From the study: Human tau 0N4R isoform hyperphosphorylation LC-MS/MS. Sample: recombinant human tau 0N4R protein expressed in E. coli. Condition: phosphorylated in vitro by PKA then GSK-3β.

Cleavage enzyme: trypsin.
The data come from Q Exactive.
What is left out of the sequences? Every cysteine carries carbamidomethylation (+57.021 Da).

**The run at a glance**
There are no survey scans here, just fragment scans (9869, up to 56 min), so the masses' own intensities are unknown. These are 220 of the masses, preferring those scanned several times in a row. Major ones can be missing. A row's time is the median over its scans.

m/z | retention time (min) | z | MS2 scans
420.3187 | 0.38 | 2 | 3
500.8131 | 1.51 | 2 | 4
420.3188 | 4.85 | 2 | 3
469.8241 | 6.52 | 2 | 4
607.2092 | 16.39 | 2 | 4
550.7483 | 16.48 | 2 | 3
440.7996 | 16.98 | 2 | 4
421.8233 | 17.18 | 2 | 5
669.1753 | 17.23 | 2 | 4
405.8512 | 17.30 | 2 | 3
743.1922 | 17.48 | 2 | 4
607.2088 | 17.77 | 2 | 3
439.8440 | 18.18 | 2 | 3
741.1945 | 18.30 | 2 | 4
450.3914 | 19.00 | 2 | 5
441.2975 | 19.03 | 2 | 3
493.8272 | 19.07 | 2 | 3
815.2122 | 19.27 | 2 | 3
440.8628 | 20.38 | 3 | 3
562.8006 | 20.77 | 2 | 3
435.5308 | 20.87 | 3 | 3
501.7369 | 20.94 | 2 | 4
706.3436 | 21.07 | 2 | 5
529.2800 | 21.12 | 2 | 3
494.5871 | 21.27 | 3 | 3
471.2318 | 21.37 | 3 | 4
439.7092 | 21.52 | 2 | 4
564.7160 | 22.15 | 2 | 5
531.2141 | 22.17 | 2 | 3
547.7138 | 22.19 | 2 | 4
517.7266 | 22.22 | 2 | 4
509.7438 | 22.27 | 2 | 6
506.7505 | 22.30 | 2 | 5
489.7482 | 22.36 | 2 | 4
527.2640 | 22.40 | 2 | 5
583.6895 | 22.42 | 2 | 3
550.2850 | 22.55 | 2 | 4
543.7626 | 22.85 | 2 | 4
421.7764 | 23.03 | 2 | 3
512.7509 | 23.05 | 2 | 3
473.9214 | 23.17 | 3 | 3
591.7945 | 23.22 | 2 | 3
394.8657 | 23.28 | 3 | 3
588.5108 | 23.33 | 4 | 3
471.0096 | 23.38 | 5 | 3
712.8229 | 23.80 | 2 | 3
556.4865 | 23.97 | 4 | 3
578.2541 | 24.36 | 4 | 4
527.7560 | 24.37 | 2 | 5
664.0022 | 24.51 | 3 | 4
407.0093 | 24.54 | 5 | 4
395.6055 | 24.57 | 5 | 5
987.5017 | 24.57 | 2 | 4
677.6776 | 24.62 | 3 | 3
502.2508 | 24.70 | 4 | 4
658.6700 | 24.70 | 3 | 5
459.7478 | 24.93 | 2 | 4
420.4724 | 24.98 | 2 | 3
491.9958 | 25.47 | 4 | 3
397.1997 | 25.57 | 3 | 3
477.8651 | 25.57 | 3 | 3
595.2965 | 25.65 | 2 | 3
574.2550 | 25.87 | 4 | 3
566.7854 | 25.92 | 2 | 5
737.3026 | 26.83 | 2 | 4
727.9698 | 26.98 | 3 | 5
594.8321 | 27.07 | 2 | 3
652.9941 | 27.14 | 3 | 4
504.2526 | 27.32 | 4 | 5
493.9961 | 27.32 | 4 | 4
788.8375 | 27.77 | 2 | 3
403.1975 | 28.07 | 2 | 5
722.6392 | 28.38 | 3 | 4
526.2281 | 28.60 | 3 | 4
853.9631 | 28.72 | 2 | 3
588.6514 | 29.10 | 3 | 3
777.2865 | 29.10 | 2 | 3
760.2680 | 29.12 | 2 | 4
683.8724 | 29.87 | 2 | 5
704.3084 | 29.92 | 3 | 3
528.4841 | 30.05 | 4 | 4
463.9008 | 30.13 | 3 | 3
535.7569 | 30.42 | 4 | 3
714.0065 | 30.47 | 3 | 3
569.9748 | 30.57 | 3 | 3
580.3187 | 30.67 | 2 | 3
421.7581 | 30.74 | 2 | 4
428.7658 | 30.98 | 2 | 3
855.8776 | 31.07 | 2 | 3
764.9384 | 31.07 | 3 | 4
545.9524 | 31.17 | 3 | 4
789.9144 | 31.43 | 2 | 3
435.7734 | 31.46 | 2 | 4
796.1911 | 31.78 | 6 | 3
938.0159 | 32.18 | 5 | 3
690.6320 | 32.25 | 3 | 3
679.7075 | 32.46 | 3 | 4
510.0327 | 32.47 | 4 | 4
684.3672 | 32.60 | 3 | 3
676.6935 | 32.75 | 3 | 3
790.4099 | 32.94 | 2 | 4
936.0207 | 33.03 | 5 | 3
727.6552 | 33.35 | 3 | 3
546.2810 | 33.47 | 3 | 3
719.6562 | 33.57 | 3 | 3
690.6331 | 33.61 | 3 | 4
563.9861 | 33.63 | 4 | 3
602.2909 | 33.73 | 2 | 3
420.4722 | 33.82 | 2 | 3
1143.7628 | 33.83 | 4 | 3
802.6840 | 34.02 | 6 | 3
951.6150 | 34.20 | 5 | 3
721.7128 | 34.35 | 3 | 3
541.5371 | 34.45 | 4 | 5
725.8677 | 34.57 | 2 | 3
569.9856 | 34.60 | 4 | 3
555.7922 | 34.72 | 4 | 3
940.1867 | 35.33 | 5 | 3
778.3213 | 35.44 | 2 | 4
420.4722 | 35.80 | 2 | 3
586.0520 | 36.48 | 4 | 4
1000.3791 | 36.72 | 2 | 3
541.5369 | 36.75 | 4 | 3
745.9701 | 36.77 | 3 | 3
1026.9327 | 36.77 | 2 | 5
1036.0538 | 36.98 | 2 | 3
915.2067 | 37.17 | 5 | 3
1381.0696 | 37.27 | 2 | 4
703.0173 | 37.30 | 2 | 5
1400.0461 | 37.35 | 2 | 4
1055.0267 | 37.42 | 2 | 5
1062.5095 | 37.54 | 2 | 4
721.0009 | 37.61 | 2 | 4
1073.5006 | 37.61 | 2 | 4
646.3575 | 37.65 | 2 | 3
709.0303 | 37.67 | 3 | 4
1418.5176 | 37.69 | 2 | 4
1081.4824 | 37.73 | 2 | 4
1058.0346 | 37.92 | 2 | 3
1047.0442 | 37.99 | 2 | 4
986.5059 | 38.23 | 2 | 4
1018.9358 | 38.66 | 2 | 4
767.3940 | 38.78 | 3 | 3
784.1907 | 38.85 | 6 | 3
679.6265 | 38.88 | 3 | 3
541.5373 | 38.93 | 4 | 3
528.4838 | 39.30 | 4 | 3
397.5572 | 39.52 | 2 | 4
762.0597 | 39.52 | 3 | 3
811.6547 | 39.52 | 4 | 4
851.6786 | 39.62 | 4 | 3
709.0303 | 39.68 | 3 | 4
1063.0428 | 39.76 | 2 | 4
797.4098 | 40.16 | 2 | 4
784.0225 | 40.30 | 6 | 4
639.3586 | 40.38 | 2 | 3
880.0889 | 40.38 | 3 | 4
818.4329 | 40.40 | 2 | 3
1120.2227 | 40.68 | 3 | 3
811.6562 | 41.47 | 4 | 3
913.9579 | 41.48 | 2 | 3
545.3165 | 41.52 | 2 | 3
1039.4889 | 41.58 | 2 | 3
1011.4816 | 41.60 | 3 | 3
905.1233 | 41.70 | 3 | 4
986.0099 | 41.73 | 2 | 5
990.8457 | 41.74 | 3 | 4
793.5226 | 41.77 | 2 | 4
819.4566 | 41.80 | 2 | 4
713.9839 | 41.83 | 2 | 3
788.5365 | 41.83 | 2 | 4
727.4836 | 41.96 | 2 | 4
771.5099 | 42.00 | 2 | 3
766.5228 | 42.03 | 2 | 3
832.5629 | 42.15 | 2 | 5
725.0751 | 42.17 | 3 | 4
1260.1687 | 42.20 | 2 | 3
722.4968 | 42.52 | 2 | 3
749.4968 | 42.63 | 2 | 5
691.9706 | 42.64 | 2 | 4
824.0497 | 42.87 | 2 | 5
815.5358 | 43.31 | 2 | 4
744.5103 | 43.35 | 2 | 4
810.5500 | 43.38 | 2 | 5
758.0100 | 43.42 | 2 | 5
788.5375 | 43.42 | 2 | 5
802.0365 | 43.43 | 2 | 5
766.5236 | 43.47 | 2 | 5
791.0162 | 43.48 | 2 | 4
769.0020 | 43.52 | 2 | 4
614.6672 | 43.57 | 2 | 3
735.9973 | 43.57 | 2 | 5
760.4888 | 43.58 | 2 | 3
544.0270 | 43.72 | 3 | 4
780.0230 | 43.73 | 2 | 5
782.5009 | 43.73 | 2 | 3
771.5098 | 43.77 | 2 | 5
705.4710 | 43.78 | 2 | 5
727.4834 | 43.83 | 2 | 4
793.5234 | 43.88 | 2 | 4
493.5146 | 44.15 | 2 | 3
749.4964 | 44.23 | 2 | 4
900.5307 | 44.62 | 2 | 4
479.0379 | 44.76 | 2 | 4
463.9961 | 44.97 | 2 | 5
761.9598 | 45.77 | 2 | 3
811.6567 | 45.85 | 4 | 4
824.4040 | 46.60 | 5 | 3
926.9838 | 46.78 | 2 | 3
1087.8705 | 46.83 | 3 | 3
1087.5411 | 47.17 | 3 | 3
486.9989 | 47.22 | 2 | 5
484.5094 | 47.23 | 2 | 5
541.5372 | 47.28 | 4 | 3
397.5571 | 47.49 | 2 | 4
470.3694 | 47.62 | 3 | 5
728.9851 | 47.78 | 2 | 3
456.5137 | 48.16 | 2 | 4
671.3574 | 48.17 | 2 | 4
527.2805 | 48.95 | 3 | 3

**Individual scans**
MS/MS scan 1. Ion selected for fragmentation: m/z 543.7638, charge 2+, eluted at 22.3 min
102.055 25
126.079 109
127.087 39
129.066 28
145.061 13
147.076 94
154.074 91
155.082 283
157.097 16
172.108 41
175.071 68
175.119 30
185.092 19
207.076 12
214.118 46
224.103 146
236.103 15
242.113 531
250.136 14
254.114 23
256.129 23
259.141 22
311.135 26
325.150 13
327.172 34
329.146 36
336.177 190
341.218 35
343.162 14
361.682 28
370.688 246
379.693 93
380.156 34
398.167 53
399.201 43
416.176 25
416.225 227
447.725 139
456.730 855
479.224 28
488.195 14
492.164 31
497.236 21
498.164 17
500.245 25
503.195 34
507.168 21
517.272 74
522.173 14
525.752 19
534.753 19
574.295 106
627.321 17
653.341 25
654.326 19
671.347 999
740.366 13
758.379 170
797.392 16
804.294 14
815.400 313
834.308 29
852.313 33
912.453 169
Candidate peptides:
1. SSPGSPGTPGSR [confident]
Annotated peaks:
int(PG-CO): 127.087
int(GS): 145.061
a(2): 147.076
int(PG): 155.082
int(SP-CO): 157.097
b(2): 175.071
y(1): 175.119
int(SP): 185.092
int(SPG-H2O): 224.103
int(SPG): 242.113
b(3)-H2O: 254.114
int(PGT): 256.129
b(4)-H2O: 311.135
y(7)-H2O 2+: 327.172
b(4): 329.146
y(7) 2+: 336.177
int(SPGT): 343.162
y(8)-H2O 2+: 370.688
y(8) 2+: 379.693
b(5)-H2O: 398.167
y(4)-NH3: 399.201
b(5): 416.176
y(4): 416.225
y(10)-H2O 2+: 447.725
y(10) 2+: 456.730
int(PGSPGT): 497.236
y(11) 2+: 500.245
y(5): 517.272
p-H2O 2+: 534.753
y(6): 574.295
y(7)-H2O: 653.341
y(7)-NH3: 654.326
y(7): 671.347
y(8)-H2O: 740.366
y(8): 758.379
y(9)-H2O: 797.392
y(9): 815.400
y(10): 912.453

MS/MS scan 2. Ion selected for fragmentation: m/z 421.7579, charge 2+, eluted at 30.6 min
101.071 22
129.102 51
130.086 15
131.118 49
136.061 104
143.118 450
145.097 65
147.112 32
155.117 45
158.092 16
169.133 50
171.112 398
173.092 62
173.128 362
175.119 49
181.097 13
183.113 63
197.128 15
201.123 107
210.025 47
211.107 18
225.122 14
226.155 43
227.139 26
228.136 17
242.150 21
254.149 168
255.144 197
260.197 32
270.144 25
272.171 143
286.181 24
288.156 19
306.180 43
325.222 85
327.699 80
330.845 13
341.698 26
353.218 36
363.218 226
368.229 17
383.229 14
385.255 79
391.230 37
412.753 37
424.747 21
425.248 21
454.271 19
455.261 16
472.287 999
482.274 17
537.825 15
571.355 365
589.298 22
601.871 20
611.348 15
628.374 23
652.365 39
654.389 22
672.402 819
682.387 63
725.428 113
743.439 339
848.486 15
Candidate peptides:
1. VATVSLPR [confident]
Annotated peaks:
a(2): 143.118
int(AT-CO): 145.097
y(1)-NH3: 158.092
b(2): 171.112
int(AT): 173.092
int(TV-CO): 173.128
y(1): 175.119
int(TV-H2O): 183.113
int(TV): 201.123
y(4)-NH3 2+: 228.136
b(3)-H2O: 254.149
y(2)-NH3: 255.144
int(TVS-H2O): 270.144
y(2): 272.171
y(5) 2+: 286.181
int(TVS): 288.156
y(6)-H2O 2+: 327.699
b(4)-H2O: 353.218
y(7)-H2O 2+: 363.218
y(3)-NH3: 368.229
y(3): 385.255
p-H2O 2+: 412.753
y(4)-H2O: 454.271
y(4)-NH3: 455.261
y(4): 472.287
y(6)-H2O: 654.389
y(6): 672.402
y(7)-H2O: 725.428
y(7): 743.439

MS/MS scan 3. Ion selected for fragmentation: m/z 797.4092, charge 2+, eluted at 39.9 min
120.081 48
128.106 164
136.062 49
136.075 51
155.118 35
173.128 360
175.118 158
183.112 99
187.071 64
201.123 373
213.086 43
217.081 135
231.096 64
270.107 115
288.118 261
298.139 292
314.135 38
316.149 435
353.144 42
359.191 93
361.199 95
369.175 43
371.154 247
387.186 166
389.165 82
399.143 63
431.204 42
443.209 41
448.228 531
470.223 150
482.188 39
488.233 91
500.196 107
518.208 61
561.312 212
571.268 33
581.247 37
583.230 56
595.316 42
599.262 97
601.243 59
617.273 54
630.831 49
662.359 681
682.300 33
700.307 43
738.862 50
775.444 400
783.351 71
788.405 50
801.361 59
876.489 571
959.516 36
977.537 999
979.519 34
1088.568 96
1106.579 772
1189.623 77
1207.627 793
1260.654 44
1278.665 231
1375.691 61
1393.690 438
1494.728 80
Candidate peptides:
1. VTDATETTITISWR [confident]
Annotated peaks:
a(2): 173.128
y(1): 175.118
b(2)-H2O: 183.112
int(DA): 187.071
b(2): 201.123
int(TE-H2O): 213.086
int(TD): 217.081
int(TE): 231.096
int(TDA-H2O): 270.107
int(TDA): 288.118
b(3)-H2O: 298.139
b(3): 316.149
a(4): 359.191
y(2): 361.199
b(4)-H2O: 369.175
b(4): 387.186
int(TDAT): 389.165
y(3)-NH3: 431.204
y(3): 448.228
b(5)-H2O: 470.223
b(5): 488.233
y(4): 561.312
y(10)-H2O 2+: 595.316
b(6)-H2O: 599.262
b(6): 617.273
y(11)-H2O 2+: 630.831
y(5): 662.359
b(7)-H2O: 700.307
y(13)-H2O 2+: 738.862
y(6): 775.444
p-H2O 2+: 788.405
b(8)-H2O: 801.361
y(7): 876.489
y(8): 977.537
y(9)-H2O: 1088.568
y(9): 1106.579
y(10)-H2O: 1189.623
y(10): 1207.627
y(11)-H2O: 1260.654
y(11): 1278.665
y(12)-H2O: 1375.691
y(12): 1393.690
y(13): 1494.728

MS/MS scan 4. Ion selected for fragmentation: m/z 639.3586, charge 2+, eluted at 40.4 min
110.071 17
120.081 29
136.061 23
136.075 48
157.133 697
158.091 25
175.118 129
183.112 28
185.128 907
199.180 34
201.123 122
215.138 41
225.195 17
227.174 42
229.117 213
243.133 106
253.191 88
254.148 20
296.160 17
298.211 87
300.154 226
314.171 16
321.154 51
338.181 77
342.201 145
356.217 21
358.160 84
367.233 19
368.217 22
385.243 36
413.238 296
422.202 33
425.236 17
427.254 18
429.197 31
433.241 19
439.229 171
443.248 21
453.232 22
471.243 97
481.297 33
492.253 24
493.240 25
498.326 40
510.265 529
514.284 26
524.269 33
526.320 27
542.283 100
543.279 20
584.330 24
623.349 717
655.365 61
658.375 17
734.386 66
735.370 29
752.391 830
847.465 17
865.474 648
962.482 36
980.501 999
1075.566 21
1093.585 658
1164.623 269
Candidate peptides:
1. LALDLEIATYR [fairly confident]
2. LALDIEIATYR [doubtful]
Annotated peaks for the leading candidate:
imm. Y: 136.075
a(2): 157.133
y(1)-NH3: 158.091
y(1): 175.118
b(2): 185.128
int(LD-CO): 201.123
int(LE-CO): 215.138
int(LD): 229.117
int(LE): 243.133
int(EIA-H2O): 296.160
b(3): 298.211
int(ALD): 300.154
int(EIA): 314.171
y(2)-NH3: 321.154
y(2): 338.181
int(LDL): 342.201
int(LEI): 356.217
int(DLE): 358.160
a(4): 385.243
b(4): 413.238
y(3)-NH3: 422.202
int(LEIA): 427.254
y(7) 2+: 433.241
y(3): 439.229
int(LDLE): 471.243
y(4)-H2O: 492.253
y(4)-NH3: 493.240
a(5): 498.326
y(4): 510.265
b(5): 526.320
y(5): 623.349
b(6): 655.365
y(6)-H2O: 734.386
y(6)-NH3: 735.370
y(6): 752.391
y(7)-H2O: 847.465
y(7): 865.474
y(8): 980.501
y(9)-H2O: 1075.566
y(9): 1093.585
y(10): 1164.623

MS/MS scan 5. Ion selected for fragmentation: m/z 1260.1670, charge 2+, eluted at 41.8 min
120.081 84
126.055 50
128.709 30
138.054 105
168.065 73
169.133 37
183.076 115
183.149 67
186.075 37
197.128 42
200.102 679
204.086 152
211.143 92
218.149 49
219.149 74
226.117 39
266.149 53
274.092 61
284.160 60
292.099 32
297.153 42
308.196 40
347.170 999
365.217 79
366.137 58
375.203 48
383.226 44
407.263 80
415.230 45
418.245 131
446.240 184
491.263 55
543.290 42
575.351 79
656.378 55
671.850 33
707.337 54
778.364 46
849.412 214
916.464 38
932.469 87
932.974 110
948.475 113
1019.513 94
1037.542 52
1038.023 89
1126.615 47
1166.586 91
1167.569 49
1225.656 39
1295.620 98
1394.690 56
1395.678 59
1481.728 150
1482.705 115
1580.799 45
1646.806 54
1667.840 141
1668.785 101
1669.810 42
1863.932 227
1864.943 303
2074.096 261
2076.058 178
Candidate peptides:
1. AQFVPLPVSVSVEFAVAATDCIAK [confident]
Annotated peaks:
imm. F: 120.081
int(VP-CO): 169.133
b(2)-NH3: 183.076
int(PL-CO): 183.149
int(VP): 197.128
b(2): 200.102
int(PL): 211.143
y(2): 218.149
int(PVS-H2O): 266.149
int(PVS): 284.160
int(PLP): 308.196
b(3): 347.170
int(QFV): 375.203
int(PVSV): 383.226
int(VPLP): 407.263
a(4): 418.245
b(4): 446.240
y(4): 491.263
b(5): 543.290
b(6): 656.378
y(6): 707.337
y(7): 778.364
y(8): 849.412
y(18) 2+: 932.469
y(18) 2+ 13C: 932.974
y(9): 948.475
y(10): 1019.513
y(20) 2+: 1037.542
y(11): 1166.586
y(12): 1295.620
y(13): 1394.690
y(14): 1481.728
y(15): 1580.799
y(16): 1667.840
y(18): 1863.932
y(18) 13C: 1864.943
y(20): 2074.096

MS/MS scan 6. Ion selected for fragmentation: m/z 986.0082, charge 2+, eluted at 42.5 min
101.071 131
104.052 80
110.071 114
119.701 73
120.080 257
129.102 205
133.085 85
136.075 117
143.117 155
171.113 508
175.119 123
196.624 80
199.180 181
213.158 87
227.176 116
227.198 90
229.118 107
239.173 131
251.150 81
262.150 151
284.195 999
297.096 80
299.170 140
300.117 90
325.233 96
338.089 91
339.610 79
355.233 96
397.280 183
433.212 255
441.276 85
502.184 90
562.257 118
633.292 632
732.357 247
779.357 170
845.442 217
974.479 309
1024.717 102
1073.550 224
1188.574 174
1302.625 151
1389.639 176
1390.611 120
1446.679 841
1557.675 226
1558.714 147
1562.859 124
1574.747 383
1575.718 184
Candidate peptides:
1. AVLLQGSNDVELVAEGNSR [leaning]
2. AVILQGSNDVELVAEGNSR [doubtful]
Annotated peaks for the leading candidate:
imm. Q: 101.071
a(2): 143.117
b(2): 171.113
y(1): 175.119
int(LL-CO): 199.180
int(VL): 213.158
int(LL): 227.176
int(VE): 229.118
y(2): 262.150
b(3): 284.195
int(LQG): 299.170
int(LLQ): 355.233
b(4): 397.280
y(4): 433.212
y(5): 562.257
y(6): 633.292
y(7): 732.357
y(15)-NH3 2+: 779.357
y(8): 845.442
y(9): 974.479
y(10): 1073.550
y(11): 1188.574
y(12): 1302.625
y(13): 1389.639
y(14): 1446.679
y(15)-NH3: 1557.675
y(15): 1574.747

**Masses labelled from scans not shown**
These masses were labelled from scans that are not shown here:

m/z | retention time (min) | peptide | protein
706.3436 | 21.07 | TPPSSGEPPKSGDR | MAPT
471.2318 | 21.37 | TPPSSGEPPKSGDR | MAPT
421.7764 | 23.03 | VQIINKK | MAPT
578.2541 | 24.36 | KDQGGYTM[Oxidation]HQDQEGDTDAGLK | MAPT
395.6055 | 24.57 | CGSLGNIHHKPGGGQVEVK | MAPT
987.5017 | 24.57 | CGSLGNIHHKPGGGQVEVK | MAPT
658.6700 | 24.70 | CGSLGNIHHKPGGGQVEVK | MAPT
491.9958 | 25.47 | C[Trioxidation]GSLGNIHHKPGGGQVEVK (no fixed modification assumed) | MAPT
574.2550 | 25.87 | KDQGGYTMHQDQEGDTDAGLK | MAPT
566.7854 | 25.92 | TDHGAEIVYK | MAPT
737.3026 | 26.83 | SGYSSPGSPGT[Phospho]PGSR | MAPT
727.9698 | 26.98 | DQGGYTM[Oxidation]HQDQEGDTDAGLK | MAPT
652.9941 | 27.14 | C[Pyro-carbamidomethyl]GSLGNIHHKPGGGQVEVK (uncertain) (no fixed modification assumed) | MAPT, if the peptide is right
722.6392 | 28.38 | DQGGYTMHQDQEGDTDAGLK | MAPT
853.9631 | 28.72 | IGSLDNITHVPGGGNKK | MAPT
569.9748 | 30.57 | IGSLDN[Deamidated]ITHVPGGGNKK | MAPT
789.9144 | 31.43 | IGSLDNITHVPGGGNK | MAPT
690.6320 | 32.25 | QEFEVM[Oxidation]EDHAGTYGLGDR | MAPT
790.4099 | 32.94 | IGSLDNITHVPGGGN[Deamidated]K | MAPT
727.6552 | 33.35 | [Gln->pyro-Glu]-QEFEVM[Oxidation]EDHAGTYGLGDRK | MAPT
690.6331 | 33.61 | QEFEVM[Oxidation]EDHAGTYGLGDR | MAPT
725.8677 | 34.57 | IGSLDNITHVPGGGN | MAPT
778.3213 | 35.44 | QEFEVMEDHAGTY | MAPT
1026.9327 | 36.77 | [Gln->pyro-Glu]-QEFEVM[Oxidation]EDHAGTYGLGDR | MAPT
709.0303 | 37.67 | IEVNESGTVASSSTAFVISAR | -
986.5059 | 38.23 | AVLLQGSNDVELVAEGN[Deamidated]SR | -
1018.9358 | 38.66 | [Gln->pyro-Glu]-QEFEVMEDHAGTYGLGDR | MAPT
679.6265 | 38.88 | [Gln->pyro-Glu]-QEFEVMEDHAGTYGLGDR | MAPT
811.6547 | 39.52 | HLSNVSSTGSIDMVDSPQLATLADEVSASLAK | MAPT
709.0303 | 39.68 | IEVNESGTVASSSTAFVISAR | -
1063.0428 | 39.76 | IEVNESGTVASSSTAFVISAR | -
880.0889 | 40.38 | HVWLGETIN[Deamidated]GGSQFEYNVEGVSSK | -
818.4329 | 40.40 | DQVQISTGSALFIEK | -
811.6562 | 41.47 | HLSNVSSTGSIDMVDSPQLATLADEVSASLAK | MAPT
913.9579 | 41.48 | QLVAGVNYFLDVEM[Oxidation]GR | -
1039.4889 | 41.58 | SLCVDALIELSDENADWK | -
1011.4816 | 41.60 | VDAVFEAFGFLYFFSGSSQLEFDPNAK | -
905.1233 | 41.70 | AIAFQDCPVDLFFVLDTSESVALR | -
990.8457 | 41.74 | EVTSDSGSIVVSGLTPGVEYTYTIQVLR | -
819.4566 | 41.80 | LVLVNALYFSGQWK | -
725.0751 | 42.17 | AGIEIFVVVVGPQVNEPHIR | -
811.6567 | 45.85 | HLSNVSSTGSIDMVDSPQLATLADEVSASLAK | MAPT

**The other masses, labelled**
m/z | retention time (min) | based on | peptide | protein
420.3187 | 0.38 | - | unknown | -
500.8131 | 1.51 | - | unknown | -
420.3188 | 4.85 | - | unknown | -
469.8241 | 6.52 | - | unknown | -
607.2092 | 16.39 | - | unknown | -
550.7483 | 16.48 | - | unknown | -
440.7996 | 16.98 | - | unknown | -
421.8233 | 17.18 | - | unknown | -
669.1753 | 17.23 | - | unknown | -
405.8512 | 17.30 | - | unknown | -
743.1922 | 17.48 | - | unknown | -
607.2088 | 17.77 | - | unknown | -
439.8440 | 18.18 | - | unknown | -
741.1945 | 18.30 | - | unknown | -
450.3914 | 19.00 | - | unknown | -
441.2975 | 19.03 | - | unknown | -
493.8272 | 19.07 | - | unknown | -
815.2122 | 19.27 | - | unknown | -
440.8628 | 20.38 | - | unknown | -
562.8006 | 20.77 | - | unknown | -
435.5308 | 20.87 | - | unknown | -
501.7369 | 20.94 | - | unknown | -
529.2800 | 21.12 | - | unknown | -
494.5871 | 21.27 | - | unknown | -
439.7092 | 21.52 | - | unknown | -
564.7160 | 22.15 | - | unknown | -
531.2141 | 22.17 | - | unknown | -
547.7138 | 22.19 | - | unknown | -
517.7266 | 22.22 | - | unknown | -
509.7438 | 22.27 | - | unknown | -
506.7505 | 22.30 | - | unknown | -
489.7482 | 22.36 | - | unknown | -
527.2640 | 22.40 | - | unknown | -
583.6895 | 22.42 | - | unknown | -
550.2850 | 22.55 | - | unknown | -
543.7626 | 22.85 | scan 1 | SSPGSPGTPGSR | MAPT
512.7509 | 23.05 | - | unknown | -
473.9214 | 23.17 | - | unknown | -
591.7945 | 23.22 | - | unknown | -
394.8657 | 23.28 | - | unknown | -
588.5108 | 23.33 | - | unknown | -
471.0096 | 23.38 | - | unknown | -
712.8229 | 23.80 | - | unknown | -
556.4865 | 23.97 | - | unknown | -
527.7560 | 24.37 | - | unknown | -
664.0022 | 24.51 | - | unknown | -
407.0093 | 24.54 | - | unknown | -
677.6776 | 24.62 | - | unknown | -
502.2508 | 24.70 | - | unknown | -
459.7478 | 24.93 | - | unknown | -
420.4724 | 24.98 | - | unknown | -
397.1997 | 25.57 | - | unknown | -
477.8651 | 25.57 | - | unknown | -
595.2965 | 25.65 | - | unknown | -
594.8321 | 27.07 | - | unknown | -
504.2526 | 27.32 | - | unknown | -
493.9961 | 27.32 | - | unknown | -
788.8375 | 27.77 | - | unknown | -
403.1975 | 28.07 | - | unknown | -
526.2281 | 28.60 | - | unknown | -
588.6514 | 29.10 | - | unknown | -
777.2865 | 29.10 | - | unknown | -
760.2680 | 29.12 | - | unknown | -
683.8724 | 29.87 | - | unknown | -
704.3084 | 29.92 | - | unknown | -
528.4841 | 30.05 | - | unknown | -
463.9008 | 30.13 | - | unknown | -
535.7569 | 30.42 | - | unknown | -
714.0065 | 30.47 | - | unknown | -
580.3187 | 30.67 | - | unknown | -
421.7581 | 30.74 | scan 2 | VATVSLPR | Trypsin (P00761) of Sus scrofa, a contaminant
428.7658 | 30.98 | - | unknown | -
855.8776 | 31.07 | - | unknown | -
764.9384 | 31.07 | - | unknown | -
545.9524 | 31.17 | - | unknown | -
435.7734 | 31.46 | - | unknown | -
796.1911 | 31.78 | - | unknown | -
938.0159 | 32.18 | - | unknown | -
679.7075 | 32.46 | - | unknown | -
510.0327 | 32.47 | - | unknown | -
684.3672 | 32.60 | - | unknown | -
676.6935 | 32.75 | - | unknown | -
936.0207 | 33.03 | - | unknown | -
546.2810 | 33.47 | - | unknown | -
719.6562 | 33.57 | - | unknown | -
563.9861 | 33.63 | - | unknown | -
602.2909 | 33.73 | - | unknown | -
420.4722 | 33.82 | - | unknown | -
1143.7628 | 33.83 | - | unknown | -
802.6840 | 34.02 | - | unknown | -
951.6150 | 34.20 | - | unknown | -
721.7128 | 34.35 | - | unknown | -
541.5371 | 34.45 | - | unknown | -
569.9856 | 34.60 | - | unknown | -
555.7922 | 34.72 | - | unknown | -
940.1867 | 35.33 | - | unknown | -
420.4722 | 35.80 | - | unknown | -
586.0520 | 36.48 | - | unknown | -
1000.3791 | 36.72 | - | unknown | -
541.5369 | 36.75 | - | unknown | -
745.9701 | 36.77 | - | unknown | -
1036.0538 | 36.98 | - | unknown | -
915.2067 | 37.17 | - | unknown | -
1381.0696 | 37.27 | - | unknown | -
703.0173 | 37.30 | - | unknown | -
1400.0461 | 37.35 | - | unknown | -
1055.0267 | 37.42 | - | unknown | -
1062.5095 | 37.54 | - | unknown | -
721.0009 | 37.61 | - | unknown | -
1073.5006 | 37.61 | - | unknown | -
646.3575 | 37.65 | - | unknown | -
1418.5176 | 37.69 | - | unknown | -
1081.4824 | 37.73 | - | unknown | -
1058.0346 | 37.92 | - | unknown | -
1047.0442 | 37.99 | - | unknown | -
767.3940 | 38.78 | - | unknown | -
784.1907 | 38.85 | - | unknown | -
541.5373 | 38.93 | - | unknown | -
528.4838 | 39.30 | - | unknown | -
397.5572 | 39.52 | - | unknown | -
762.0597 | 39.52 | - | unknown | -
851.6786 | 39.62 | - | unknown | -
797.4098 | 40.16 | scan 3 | VTDATETTITISWR | -
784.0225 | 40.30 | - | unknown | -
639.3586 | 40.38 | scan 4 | LALDLEIATYR | KRT1 (or a close relative), a contaminant
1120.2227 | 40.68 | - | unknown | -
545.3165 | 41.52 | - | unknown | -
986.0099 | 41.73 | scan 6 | AVLLQGSNDVELVAEGNSR (I or L uncertain) | -
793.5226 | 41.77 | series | probably an ethoxylated polymer, in a series with steps of C2H4O | -
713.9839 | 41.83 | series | probably an ethoxylated polymer, in a series with steps of C2H4O | -
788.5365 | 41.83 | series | probably an ethoxylated polymer, in a series with steps of C2H4O | -
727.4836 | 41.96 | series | probably an ethoxylated polymer, in a series with steps of C2H4O | -
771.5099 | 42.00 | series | probably an ethoxylated polymer, in a series with steps of C2H4O | -
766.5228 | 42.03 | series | probably an ethoxylated polymer, in a series with steps of C2H4O | -
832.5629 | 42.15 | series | probably an ethoxylated polymer, in a series with steps of C2H4O | -
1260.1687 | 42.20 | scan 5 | AQFVPLPVSVSVEFAVAATDCIAK | AHSG of Bos taurus, a contaminant
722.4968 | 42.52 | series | probably an ethoxylated polymer, in a series with steps of C2H4O | -
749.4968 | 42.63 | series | probably an ethoxylated polymer, in a series with steps of C2H4O | -
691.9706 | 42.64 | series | probably an ethoxylated polymer, in a series with steps of C2H4O | -
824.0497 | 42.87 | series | probably an ethoxylated polymer, in a series with steps of C2H4O | -
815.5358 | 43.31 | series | probably an ethoxylated polymer, in a series with steps of C2H4O | -
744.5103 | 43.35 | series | probably an ethoxylated polymer, in a series with steps of C2H4O | -
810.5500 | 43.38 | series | probably an ethoxylated polymer, in a series with steps of C2H4O | -
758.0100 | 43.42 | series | probably an ethoxylated polymer, in a series with steps of C2H4O | -
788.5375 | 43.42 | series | probably an ethoxylated polymer, in a series with steps of C2H4O | -
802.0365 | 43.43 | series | probably an ethoxylated polymer, in a series with steps of C2H4O | -
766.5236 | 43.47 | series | probably an ethoxylated polymer, in a series with steps of C2H4O | -
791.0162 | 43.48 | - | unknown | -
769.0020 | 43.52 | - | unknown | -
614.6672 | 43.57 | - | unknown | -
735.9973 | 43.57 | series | probably an ethoxylated polymer, in a series with steps of C2H4O | -
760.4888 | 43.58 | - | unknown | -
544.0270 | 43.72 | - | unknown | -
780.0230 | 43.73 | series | probably an ethoxylated polymer, in a series with steps of C2H4O | -
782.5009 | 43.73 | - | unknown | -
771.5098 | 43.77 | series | probably an ethoxylated polymer, in a series with steps of C2H4O | -
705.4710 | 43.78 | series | probably an ethoxylated polymer, in a series with steps of C2H4O | -
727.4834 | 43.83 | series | probably an ethoxylated polymer, in a series with steps of C2H4O | -
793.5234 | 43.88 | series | probably an ethoxylated polymer, in a series with steps of C2H4O | -
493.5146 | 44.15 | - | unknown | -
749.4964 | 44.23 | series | probably an ethoxylated polymer, in a series with steps of C2H4O | -
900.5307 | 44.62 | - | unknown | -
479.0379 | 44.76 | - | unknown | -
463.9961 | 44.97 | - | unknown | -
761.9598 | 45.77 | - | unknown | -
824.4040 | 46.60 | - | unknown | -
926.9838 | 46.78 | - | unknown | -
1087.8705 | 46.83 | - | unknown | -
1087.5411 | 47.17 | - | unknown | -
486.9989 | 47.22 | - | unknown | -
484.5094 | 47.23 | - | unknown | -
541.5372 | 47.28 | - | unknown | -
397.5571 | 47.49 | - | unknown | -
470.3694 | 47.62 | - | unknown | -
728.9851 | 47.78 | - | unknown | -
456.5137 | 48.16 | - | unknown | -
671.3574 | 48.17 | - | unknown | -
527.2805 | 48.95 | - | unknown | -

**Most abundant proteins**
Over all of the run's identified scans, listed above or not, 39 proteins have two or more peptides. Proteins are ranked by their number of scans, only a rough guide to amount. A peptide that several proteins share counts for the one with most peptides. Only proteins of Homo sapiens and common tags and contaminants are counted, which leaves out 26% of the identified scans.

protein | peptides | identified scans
Microtubule-associated protein tau (MAPT, P10636) | 153 | 985
Keratin, type II cytoskeletal 1 (KRT1, P04264), a common contaminant | 31 | 40
Keratin, type I cytoskeletal 9 (KRT9, P35527), a common contaminant | 22 | 31
Trypsin (P00761, Sus scrofa), a common contaminant | 11 | 29
Alpha-2-HS-glycoprotein (AHSG, P12763, Bos taurus), a common contaminant | 5 | 26
Collagen alpha-1(I) chain (COL1A1, P02452) | 6 | 19
Keratin, type I cytoskeletal 10 (KRT10, P13645), a common contaminant | 16 | 18
Keratin, type II cytoskeletal 2 epidermal (KRT2, P35908), a common contaminant | 14 | 15
Albumin (ALB, P02769, Bos taurus), a common contaminant | 14 | 14
Glycogen synthase kinase-3 beta (GSK3B, P49841) | 13 | 14
Actin, cytoplasmic 2 (ACTG1, P63261) (or a close relative) | 5 | 9
Hornerin (HRNR, Q86YZ3), a common contaminant | 6 | 7
Alpha-2-macroglobulin (A2M, Q7SIH1, Bos taurus), a common contaminant | 5 | 7
Phosphoglycerate kinase 1 (PGK1, P00558) | 4 | 5
Alpha-actinin-1 (ACTN1, P12814) | 4 | 5
Pyruvate kinase PKM (PKM, P14618) | 4 | 5
Tubulin alpha-1A chain (TUBA1A, Q71U36) (or a close relative) | 3 | 5
Keratin, type II cytoskeletal 5 (KRT5, P13647), a common contaminant | 4 | 4
Keratin, type I cytoskeletal 14 (KRT14, P02533), a common contaminant | 4 | 4
Serotransferrin (TF, Q29443, Bos taurus), a common contaminant | 3 | 4
Endoplasmin (HSP90B1, P14625) | 2 | 4
Moesin (MSN, P26038) (or a close relative) | 2 | 4
Proteasome subunit alpha type-5 (PSMA5, P28066) | 2 | 4
Collagen alpha-1(XII) chain (COL12A1, Q99715) | 3 | 3
F-actin-capping protein subunit alpha-2 (CAPZA2, P47755) | 3 | 3
Biglycan (BGN, P21810) | 3 | 3
Heat shock protein HSP 90-alpha A2 (HSP90AA2P, Q14568) (or a close relative) | 2 | 3
Heat shock cognate 71 kDa protein (HSPA8, P11142) | 2 | 3
Serine protease HTRA1 (HTRA1, Q92743) | 2 | 3
Aspartate aminotransferase, mitochondrial (GOT2, P00505) | 2 | 2
Insulin-like growth factor 2 (IGF2, P01344) | 2 | 2
Procollagen-lysine,2-oxoglutarate 5-dioxygenase 1 (PLOD1, Q02809) | 2 | 2
Fibulin-2 (FBLN2, P98095) | 2 | 2
Protein disulfide-isomerase (P4HB, P07237) | 2 | 2
T-complex protein 1 subunit beta (CCT2, P78371) | 2 | 2
72 kDa type IV collagenase (MMP2, P08253) | 2 | 2
Proteasome subunit alpha type-6 (PSMA6, P60900) | 2 | 2
Glia-derived nexin (SERPINE2, P07093) | 2 | 2
Alpha-1-antiproteinase (SERPINA1, P34955, Bos taurus), a common contaminant | 2 | 2